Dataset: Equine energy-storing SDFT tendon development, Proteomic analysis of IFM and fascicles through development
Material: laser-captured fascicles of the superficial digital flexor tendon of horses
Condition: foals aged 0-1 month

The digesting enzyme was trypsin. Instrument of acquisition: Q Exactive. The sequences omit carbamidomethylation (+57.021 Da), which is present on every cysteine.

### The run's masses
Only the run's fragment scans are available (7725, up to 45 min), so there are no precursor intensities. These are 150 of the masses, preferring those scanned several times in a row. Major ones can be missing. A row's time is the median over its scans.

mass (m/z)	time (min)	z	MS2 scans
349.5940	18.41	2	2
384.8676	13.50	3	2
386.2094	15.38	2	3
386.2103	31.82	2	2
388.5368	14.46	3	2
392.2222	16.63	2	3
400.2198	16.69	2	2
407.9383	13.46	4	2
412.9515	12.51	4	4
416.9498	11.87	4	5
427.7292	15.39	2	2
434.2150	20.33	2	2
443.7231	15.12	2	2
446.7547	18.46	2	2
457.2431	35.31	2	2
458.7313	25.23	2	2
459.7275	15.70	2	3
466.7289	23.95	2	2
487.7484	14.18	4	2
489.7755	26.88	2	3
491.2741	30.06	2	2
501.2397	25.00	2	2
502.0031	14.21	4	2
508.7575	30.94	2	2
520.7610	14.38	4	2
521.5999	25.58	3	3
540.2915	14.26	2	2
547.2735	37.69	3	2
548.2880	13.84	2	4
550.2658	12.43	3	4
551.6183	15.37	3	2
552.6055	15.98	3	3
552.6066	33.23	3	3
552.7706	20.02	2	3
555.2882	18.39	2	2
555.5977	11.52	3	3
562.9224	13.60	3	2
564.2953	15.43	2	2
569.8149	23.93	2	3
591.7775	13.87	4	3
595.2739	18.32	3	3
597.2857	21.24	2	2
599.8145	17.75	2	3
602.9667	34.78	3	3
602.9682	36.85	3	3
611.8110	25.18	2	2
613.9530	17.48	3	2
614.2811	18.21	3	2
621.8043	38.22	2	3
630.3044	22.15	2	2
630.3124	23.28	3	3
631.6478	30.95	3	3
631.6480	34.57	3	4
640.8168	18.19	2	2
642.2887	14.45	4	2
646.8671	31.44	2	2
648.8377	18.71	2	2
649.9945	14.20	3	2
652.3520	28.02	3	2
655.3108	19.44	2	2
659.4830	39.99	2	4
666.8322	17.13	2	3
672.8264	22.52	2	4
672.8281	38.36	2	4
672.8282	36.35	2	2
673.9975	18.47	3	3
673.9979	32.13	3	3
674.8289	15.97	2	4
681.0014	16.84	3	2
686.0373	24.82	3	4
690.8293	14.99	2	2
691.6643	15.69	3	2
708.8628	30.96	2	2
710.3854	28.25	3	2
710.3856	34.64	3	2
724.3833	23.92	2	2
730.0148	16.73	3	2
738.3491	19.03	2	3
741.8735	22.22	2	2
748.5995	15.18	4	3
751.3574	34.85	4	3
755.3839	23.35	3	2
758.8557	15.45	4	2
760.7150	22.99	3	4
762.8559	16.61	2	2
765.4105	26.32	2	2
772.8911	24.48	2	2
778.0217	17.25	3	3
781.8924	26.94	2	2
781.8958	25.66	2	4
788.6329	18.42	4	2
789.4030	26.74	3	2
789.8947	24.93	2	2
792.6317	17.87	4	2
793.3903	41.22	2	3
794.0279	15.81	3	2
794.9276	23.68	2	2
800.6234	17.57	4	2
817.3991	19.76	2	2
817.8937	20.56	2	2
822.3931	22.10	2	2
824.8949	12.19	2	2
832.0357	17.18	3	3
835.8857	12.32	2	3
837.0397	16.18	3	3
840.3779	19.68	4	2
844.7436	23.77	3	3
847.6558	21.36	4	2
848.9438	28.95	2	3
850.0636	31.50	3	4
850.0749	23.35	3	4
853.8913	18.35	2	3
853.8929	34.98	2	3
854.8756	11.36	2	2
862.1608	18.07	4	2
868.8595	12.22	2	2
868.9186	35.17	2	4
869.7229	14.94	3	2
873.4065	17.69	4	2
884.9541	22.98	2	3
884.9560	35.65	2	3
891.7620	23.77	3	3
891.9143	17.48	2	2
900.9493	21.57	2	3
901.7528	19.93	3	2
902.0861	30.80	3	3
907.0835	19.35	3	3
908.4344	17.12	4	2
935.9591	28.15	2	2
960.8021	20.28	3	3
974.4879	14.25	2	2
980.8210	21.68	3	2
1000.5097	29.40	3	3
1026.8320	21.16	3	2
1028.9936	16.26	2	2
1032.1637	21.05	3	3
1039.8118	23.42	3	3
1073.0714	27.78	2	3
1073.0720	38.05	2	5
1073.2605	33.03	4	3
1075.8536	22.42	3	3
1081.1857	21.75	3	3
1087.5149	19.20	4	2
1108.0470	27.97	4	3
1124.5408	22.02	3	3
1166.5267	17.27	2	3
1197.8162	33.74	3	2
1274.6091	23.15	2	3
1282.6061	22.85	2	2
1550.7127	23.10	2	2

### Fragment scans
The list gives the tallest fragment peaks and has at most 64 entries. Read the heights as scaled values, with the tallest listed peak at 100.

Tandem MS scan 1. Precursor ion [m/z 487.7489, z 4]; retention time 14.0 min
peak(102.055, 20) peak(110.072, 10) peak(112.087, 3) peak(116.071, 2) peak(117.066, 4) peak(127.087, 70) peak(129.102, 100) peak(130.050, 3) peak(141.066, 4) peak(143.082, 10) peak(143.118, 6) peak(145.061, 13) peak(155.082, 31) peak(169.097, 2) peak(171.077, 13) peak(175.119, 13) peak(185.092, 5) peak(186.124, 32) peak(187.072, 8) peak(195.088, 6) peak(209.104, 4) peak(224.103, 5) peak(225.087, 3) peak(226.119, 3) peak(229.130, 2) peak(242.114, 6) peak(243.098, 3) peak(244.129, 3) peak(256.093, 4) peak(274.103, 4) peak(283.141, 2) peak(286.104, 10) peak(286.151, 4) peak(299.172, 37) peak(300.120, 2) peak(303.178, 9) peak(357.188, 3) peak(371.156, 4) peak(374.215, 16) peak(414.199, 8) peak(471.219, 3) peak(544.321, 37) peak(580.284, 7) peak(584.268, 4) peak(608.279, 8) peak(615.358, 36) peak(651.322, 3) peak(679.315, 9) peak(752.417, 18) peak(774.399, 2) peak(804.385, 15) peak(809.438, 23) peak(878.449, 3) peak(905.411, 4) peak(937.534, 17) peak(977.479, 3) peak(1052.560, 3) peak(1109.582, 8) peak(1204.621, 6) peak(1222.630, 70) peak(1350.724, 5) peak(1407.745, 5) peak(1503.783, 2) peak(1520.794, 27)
Marked peaks:
ion	m/z
y1 +R	175.119
y3 +GA	303.178
y4 +A	374.215
y6 +GL	544.321
y7 +A	615.358
y8 +H	752.417
y9 +G	809.438
y10 +K	937.534
y11 +D	1052.560
y12 +G	1109.582
y13 +P(+15.99)	1222.630
y14 +K	1350.724
y15 +G	1407.745
y16 +P(+15.99)	1520.794
b2 +GP	155.082
b3 +S	242.114
y2-NH3	229.130
y3-NH3	286.151
y4-NH3	357.188
y13-H2O	1204.621
b3-H2O	224.103
a2	127.087
int. SG-CO	117.066
int. P(+15.99)G-CO	143.082
int. SG	145.061
int. P(+15.99)G	171.077
int. PS	185.092
int. GK	186.124
int. GE	187.072
int. GH	195.088
int. HA	209.104
int. EP(+15.99)-H2O	225.087
int. EP(+15.99)	243.098
int. DK	244.129
int. SGE-H2O	256.093
int. SGE	274.103
int. P(+15.99)GD	286.104
int. P(+15.99)GK	299.172
int. GEP(+15.99)	300.120
int. PSGE	371.156
int. KP(+15.99)GD	414.199
int. P(+15.99)GDKG	471.219
int. P(+15.99)GKP(+15.99)GD	584.268
int. P(+15.99)GDKGH	608.279
imm. E	102.055
imm. H	110.072
imm. R-NH3	112.087
Likeliest peptide: GPSGEP(+15.99)GKP(+15.99)GDKGHAGLAGAR (prob. 0.85)
Protein: Collagen type I alpha 2 chain (COL1A2, F6RTI8)

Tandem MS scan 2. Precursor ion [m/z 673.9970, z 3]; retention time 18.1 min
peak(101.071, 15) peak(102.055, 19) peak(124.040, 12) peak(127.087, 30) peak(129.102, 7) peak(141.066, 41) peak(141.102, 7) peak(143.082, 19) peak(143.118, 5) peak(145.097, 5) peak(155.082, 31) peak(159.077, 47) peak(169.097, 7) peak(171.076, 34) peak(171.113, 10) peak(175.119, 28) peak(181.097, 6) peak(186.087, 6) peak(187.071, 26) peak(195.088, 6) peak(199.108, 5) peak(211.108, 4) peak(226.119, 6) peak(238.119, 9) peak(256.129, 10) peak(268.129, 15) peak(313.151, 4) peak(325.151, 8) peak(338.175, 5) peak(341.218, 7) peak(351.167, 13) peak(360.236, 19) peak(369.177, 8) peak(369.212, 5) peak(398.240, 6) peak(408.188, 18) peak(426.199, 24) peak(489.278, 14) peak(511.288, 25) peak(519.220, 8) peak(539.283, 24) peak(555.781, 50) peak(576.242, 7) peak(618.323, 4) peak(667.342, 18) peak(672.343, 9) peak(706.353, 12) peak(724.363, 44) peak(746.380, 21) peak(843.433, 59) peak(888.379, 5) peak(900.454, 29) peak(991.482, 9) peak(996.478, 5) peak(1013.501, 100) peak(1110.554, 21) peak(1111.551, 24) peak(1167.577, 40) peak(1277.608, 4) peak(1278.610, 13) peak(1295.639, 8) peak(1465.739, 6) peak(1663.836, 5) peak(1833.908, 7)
Marked peaks:
ion	m/z
y1 +R	175.119
y3 +GK	360.236
y4 +E	489.278
y5 +E	618.323
y6++ +G	338.175
y7 +A	746.380
y8 +P	843.433
y9 +G	900.454
y10 +P(+15.99)	1013.501
y11 +P	1110.554
y11++	555.781
y12 +G	1167.577
y13 +Q	1295.639
y15 +GI	1465.739
y17 +PT	1663.836
y19 +P(+15.99)G	1833.908
b2 +GE	187.071
y10-NH3	996.478
y13-NH3	1278.610
y15-H2O++	724.363
a2	159.077
int. GP-CO	127.087
int. PA-CO	141.102
int. P(+15.99)G-CO	143.082
int. GI-CO	143.118
int. GP	155.082
int. PA	169.097
int. P(+15.99)G	171.076
int. GI	171.113
int. PT-H2O	181.097
int. QG	186.087
int. PT	199.108
int. PP(+15.99)	211.108
int. GPA	226.119
int. GPT-H2O	238.119
int. GPT	256.129
int. P(+15.99)GP	268.129
int. GPTG	313.151
int. GPP(+15.99)G	325.151
int. P(+15.99)GPT	369.177
int. PTGI	369.212
int. P(+15.99)GPTG	426.199
int. P(+15.99)GPTGI	539.283
imm. Q	101.071
imm. E	102.055
y11 iso1	1111.551
Likeliest peptide: GEP(+15.99)GPTGIQGPP(+15.99)GPAGEEGKR (prob. 0.70)
Protein: Collagen type I alpha 1 chain (COL1A1, A0A9L0RB71), if the peptide is right

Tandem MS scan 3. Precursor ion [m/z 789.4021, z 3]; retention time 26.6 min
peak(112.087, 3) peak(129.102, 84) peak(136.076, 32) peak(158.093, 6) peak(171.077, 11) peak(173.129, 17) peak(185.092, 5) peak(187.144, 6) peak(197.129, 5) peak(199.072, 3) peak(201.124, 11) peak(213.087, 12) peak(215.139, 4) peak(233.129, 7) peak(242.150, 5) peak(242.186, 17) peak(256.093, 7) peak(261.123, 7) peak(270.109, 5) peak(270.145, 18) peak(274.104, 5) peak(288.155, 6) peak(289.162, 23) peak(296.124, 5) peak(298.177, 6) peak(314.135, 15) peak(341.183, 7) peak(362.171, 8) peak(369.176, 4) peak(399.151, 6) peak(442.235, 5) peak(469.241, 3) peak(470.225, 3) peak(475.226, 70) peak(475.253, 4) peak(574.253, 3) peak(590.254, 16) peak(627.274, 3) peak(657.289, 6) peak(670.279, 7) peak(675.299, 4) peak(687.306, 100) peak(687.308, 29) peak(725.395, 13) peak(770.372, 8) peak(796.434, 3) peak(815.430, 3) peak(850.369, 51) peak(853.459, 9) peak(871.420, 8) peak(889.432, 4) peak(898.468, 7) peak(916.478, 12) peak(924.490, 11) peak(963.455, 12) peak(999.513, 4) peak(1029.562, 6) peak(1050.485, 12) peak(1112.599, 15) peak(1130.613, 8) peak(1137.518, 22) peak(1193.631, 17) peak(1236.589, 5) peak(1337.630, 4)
Marked peaks:
ion	m/z
y3 +GGR	289.162
y5 +GE	475.226
y6 +D	590.254
y7 +P	687.306
y8 +Y	850.369
y9 +L	963.455
y10 +S	1050.485
y11 +S	1137.518
y12 +V	1236.589
y13 +T	1337.630
b2 +LK	242.186
b7	815.430
b8 +T	916.478
b9 +I	1029.562
b10 +T	1130.613
y1-NH3	158.093
y7-NH3	670.279
b8-H2O	898.468
b10-H2O	1112.599
int. TV-CO	173.129
int. PD-CO	185.092
int. TI-CO	187.144
int. TI-H2O	197.129
int. TV	201.124
int. PD	213.087
int. TI	215.139
int. PY-CO	233.129
int. PY	261.123
int. PDG	270.109
int. TVS-H2O	270.145
int. TVS	288.155
int. PDT-H2O	296.124
int. PDT	314.135
int. KPD	341.183
int. TPY	362.171
int. PDGE	399.151
int. KPDT	442.235
int. PYTI	475.253
int. PDTPY	574.253
int. PDTPYT	675.299
imm. R-NH3	112.087
imm. Y	136.076
Likeliest peptide: LKPDTPYTITVSSLYPDGEGGR (prob. 0.99)
Protein: Collagen alpha-1(XII) chain (COL12A1, A0A3Q2HPX3)

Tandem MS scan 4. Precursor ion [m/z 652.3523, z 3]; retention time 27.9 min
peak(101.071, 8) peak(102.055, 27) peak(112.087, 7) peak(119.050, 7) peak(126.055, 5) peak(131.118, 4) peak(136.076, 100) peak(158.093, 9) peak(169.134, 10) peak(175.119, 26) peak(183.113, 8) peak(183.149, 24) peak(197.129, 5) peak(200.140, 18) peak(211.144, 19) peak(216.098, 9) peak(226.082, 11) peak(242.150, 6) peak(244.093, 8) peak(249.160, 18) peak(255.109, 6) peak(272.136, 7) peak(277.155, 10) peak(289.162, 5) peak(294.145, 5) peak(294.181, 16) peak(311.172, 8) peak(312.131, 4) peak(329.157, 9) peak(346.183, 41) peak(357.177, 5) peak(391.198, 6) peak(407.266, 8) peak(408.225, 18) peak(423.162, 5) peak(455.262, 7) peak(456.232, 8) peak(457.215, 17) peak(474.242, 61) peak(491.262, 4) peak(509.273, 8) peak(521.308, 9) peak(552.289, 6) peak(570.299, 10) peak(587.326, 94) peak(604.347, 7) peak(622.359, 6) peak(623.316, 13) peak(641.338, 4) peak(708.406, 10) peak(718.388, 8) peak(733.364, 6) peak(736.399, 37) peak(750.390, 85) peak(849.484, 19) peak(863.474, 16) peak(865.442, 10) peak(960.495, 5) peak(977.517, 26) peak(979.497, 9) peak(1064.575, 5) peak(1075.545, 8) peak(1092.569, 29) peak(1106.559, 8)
Marked peaks:
ion	m/z
y1 +R	175.119
y2 +N	289.162
y3 +G	346.183
y4 +Q	474.242
y5 +L	587.326
y6 +Y	750.390
y7 +L	863.474
y8 +N	977.517
y9 +E	1106.559
b2 +IP	211.144
b4 +PV	407.266
b5 +N	521.308
b6 +T	622.359
b7 +N	736.399
b8 +L	849.484
b10 +EN	1092.569
y1-NH3	158.093
y2-NH3	272.136
y3-NH3	329.157
y4-H2O	456.232
y4-NH3	457.215
y5-NH3	570.299
y6-NH3	733.364
b6-H2O	604.347
b7-H2O	718.388
b10-NH3	1075.545
a2	183.149
a7	708.406
a10	1064.575
int. PV-CO	169.134
int. PV	197.129
int. NT	216.098
int. EN-H2O	226.082
int. LQ	242.150
int. EN	244.093
int. LY-CO	249.160
int. LY	277.155
int. PPV	294.181
int. PVN	311.172
int. NLE	357.177
int. NLY	391.198
int. PPVN	408.225
int. PPVNT	509.273
int. PPVNTN	623.316
imm. Q	101.071
imm. E	102.055
imm. R-NH3	112.087
imm. Y	136.076
Likeliest peptide: IPPVNTNLENLYLQGNR (prob. 0.99)
Protein: Fibromodulin (FMOD, A2Q126)

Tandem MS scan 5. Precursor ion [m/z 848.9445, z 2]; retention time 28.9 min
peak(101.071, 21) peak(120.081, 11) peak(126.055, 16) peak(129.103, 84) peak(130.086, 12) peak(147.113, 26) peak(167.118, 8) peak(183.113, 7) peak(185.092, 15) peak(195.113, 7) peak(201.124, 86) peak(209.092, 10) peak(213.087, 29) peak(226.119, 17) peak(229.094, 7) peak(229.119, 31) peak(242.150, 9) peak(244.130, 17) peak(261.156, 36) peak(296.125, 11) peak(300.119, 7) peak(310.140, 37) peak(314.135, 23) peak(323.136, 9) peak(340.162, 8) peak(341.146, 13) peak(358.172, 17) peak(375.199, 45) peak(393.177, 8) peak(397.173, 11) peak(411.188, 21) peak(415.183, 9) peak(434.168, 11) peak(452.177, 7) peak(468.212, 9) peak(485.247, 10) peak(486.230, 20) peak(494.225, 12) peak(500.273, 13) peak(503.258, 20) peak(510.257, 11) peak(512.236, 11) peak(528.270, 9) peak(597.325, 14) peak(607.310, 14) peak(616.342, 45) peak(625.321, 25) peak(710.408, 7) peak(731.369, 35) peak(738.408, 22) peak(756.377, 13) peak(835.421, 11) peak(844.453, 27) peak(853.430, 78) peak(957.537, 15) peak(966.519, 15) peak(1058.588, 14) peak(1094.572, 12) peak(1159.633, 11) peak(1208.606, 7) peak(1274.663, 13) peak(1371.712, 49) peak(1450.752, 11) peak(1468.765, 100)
Marked peaks:
ion	m/z
y1 +K	147.113
y2 +N	261.156
y3 +N	375.199
y4 +Q	503.258
y5 +L	616.342
y6 +D	731.369
y7 +L	844.453
y8 +L	957.537
y9 +T	1058.588
y10 +T	1159.633
y11 +D	1274.663
y12 +P	1371.712
y13 +P	1468.765
b2 +DL	229.119
b8	853.430
b9 +L	966.519
y1-H2O	129.103
y1-NH3	130.086
y2-NH3	244.130
y3-NH3	358.172
y4-H2O	485.247
y4-NH3	486.230
y13-H2O	1450.752
b8-H2O	835.421
a2	201.124
int. PP-CO	167.118
int. PD-CO	185.092
int. PP	195.113
int. PD	213.087
int. NN	229.094
int. LQ	242.150
int. PDT-H2O	296.125
int. PPD	310.140
int. PDT	314.135
int. PPDT	411.188
int. PDTT	415.183
int. PPDTT	512.236
int. PDTTL	528.270
int. PPDTTL	625.321
imm. Q	101.071
Likeliest peptide: DLPPDTTLLDLQNNK (prob. 0.99)
Protein: Decorin (DCN, O46542)

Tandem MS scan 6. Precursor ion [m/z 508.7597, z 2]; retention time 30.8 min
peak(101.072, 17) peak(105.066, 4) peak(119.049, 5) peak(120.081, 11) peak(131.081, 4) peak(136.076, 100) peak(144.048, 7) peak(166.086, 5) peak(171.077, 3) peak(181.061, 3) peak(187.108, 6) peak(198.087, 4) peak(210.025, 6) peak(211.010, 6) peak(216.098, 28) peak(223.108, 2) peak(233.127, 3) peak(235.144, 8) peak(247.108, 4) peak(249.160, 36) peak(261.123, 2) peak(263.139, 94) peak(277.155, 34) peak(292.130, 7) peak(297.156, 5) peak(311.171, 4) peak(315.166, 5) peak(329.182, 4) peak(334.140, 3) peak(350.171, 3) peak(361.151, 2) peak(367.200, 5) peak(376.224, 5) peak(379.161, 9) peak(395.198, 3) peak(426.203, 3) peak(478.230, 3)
Marked peaks:
ion	m/z
y1 +F	166.086
y2 +P	263.139
y3 +Y	426.203
b2 +IY	277.155
b3 +V	376.224
a2	249.160
int. VS	187.108
int. SQ-H2O	198.087
int. SQ	216.098
int. YP-CO	233.127
int. YP	261.123
int. QY	292.130
int. VSQ-H2O	297.156
int. VSQ	315.166
int. YVS	350.171
int. SQY-H2O	361.151
int. SQY	379.161
int. YVSQ	478.230
imm. Q	101.072
imm. F	120.081
imm. Y	136.076
Likeliest peptide: IYVSQYPF (prob. 0.99)
Protein: Fibulin-5 (FBLN5, A0A3Q2HNH8)

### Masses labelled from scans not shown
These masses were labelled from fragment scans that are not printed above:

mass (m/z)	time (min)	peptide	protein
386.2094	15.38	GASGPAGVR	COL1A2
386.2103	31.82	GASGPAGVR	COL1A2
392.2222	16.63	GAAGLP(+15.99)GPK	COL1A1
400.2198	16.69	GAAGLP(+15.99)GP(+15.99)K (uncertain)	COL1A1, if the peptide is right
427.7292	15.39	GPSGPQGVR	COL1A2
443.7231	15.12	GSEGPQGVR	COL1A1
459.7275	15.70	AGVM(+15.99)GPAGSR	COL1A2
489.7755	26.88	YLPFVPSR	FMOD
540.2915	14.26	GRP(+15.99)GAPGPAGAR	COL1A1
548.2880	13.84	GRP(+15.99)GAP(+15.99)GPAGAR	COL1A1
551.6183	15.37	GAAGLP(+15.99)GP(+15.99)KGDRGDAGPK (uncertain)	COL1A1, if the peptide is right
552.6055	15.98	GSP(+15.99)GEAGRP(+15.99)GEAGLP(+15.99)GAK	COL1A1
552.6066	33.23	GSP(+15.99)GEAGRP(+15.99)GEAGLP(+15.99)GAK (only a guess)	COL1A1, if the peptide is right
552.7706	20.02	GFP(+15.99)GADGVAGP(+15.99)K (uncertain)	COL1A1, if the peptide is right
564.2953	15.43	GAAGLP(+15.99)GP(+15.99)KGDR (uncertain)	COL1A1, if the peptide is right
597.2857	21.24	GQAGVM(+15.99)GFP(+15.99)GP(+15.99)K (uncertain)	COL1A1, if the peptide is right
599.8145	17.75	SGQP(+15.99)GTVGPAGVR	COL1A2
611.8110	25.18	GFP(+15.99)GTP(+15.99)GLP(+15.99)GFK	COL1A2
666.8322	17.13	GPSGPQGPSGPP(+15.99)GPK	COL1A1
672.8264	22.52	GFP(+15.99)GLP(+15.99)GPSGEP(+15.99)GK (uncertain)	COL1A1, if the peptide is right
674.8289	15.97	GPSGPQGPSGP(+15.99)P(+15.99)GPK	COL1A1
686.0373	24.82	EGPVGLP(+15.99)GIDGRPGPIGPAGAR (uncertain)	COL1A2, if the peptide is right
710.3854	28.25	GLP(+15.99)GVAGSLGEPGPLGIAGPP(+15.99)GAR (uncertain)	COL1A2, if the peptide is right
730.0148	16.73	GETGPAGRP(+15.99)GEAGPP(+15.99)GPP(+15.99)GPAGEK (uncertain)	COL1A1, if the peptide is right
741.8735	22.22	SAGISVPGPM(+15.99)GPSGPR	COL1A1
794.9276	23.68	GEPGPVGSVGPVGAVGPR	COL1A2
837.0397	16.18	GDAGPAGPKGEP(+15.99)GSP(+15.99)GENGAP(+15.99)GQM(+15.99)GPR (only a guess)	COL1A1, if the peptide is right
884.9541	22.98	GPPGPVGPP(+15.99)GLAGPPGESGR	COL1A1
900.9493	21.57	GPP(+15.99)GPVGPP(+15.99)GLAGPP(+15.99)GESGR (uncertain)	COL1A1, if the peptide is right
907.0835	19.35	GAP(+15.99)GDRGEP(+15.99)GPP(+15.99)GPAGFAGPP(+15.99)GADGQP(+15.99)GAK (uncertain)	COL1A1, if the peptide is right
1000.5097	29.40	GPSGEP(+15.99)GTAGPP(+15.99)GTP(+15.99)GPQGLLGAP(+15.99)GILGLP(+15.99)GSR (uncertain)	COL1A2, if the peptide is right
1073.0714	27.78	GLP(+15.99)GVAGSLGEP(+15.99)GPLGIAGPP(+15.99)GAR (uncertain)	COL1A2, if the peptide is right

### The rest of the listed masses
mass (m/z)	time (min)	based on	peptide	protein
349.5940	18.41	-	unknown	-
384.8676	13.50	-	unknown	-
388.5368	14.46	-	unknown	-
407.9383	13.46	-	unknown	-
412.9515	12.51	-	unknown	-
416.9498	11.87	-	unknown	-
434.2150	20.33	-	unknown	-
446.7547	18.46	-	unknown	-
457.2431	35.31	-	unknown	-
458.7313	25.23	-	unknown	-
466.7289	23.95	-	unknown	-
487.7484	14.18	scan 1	GPSGEP(+15.99)GKP(+15.99)GDKGHAGLAGAR	COL1A2
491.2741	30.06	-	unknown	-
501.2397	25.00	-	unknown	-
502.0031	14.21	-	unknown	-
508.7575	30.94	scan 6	IYVSQYPF	FBLN5
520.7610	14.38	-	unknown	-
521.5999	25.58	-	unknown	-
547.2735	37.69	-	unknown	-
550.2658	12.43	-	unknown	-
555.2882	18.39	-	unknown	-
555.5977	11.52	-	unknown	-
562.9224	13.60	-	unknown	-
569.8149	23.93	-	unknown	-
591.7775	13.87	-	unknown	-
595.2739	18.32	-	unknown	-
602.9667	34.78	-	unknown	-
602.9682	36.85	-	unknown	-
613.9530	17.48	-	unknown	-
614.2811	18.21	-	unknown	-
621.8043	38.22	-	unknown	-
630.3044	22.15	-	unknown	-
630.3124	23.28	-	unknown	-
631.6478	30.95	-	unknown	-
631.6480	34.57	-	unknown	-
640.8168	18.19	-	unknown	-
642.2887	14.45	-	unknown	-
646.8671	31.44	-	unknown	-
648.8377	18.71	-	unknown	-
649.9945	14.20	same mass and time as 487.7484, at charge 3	GPSGEP(+15.99)GKP(+15.99)GDKGHAGLAGAR	COL1A2
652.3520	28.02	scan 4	IPPVNTNLENLYLQGNR	FMOD
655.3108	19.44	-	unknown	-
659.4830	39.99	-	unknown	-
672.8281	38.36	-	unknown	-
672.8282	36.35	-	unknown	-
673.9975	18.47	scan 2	GEP(+15.99)GPTGIQGPP(+15.99)GPAGEEGKR (uncertain)	COL1A1, if the peptide is right
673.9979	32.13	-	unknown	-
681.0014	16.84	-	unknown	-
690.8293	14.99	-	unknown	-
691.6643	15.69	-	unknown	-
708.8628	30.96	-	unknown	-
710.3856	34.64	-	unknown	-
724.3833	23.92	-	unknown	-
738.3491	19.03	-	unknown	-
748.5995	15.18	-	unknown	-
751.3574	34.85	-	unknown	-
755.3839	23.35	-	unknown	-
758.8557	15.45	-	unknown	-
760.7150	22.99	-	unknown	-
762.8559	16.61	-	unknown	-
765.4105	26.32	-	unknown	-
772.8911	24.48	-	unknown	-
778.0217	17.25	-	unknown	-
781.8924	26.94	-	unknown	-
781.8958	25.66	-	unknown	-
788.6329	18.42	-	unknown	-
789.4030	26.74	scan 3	LKPDTPYTITVSSLYPDGEGGR	COL12A1
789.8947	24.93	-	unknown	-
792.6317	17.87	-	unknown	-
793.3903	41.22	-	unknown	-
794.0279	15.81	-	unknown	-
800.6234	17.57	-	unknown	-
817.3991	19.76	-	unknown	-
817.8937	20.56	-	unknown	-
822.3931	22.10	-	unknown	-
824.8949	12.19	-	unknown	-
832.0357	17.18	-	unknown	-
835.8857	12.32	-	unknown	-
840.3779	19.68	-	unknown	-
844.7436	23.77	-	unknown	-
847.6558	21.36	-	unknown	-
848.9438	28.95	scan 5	DLPPDTTLLDLQNNK	DCN
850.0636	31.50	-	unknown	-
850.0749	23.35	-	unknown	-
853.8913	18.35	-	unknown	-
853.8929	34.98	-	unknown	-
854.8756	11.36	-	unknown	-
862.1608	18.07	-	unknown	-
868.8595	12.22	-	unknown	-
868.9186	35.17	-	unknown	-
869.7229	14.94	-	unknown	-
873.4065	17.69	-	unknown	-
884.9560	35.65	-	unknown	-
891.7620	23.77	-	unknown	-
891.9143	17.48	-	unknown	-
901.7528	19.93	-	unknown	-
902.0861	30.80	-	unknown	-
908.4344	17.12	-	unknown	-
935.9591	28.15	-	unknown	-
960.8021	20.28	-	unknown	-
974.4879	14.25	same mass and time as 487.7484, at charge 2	GPSGEP(+15.99)GKP(+15.99)GDKGHAGLAGAR	COL1A2
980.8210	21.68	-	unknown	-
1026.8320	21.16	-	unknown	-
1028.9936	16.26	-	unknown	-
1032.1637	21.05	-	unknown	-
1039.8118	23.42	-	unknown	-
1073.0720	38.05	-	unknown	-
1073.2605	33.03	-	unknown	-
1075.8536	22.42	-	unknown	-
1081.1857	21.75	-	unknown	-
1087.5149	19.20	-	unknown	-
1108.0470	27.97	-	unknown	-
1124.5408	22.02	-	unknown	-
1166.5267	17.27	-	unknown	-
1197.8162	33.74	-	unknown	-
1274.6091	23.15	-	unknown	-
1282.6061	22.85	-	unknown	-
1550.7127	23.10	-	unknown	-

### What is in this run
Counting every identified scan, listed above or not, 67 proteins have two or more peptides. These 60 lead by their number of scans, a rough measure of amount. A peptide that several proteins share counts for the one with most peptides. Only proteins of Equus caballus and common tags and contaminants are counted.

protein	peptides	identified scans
Collagen type I alpha 1 chain (COL1A1, A0A9L0RB71)	91	586
Collagen type I alpha 2 chain (COL1A2, F6RTI8)	68	446
Collagen alpha-1(XII) chain (COL12A1, A0A3Q2HPX3)	78	103
Collagen alpha-3(VI) chain (COL6A3, A0A5F5PTP6)	58	65
Albumin (ALB, P35747)	39	51
Collagen alpha-1(XIV) chain (COL14A1, A0A9L0RD15)	36	50
Vimentin (VIM, F7B5C4)	31	34
Keratin, type I cytoskeletal 10 (KRT10, P13645, Homo sapiens), a common contaminant	19	28
Keratin, type II cytoskeletal 1 (KRT1, P04264, Homo sapiens), a common contaminant	17	22
Keratin, type II cytoskeletal 2 epidermal (KRT2, P35908, Homo sapiens), a common contaminant	21	21
Collagen alpha-1(VI) chain (COL6A1, A0A3Q2KM06)	17	21
Decorin (DCN, O46542)	13	21
Serotransferrin (TF, P27425)	19	20
Actin, cytoplasmic 1 (ACTB, P60708)	13	20
Collagen alpha-2(VI) chain (COL6A2, A0A9L0T114)	17	17
Keratin, type I cytoskeletal 9 (KRT9, P35527, Homo sapiens), a common contaminant	13	16
Trypsin (P00761, Sus scrofa), a common contaminant	4	16
Prelamin-A/C (LMNA, A0A9L0R6R8)	14	14
Fibromodulin (FMOD, A2Q126)	7	14
Annexin (ANXA2, A0A9L0RJG1)	12	13
Collagen type V alpha 2 chain (COL5A2, A0A9L0RVK7)	11	12
Biglycan (BGN, O46403)	8	9
Mimecan (OGN, F6PVJ6)	8	9
Collagen type II alpha 1 chain (COL2A1, A0A5F5PIB7)	7	7
Cartilage oligomeric matrix protein (COMP, F6U3D3)	7	7
phosphopyruvate hydratase (ENO1, A0A3Q2IEM4)	6	7
Alpha-1-antiproteinase 2 (P38029)	6	6
Serpin family F member 1 (SERPINF1, A0A9L0TIY3)	6	6
Histone H4 (A0A9L0RSJ9)	5	6
Ig-like domain-containing protein (H9GZT5)	4	6
Galectin (A0A9L0RP68)	4	6
Collagen type XI alpha 1 chain (COL11A1, A0A5F5PZG0)	5	5
Thrombospondin-1 (THBS1, F6YR34)	5	5
Procollagen C-endopeptidase enhancer (PCOLCE, F6WZ69)	5	5
H2A clustered histone 19 (A0A9L0RJJ9)	5	5
Histone H2B (H2AC8, A0A9L0R2L2)	5	5
Keratocan (KERA, A0A3Q2H3R3)	4	5
Proline and arginine rich end leucine rich repeat protein (PRELP, A0A5F5PMQ1)	3	5
Alpha-2-HS-glycoprotein (AHSG, A0A5F5Q0V8)	3	5
Elongation factor 1-alpha 1 (EEF1A1, A2Q0Z0)	4	4
Annexin (ANXA5, A0A3Q2I5B6)	4	4
Gelsolin (GSN, Q28372)	3	3
Polyubiquitin-B (UBB, Q8MKD1)	3	3
Annexin A1 (ANXA1, Q8HZM6)	3	3
AHNAK nucleoprotein (AHNAK, A0A3Q2HJF2)	3	3
Collagen type V alpha 1 chain (COL5A1, A0A5F5PRZ7)	3	3
Uncharacterized protein (F7ANC9)	3	3
Glyceraldehyde-3-phosphate dehydrogenase (GAPDH, F6YV40)	3	3
Tenomodulin (TNMD, Q95M14)	3	3
Triosephosphate isomerase (TPI1, F6TZS9)	3	3
Immunoglobulin heavy constant mu (IGHM, H9GZQ9)	3	3
Serpin H1 (SERPINH1, A0A9L0RZN5)	3	3
H1.4 linker histone, cluster member (H1-4, A0A3Q2GXE1)	2	3
Core Histone H2A/H2B/H3 domain-containing protein (F6UU57)	2	3
Superoxide dismutase [Cu-Zn] (SOD1, P00443)	2	2
Pyruvate kinase (PKM, A0A3Q2I196)	2	2
ATP synthase subunit alpha (ATP5F1A, F6XUJ2)	2	2
Fibulin-5 (FBLN5, A0A3Q2HNH8)	2	2
Caveolae associated protein 1 (CAVIN1, F7CS30)	2	2
Lysyl oxidase homolog (LOX, A0A3Q2H482)	2	2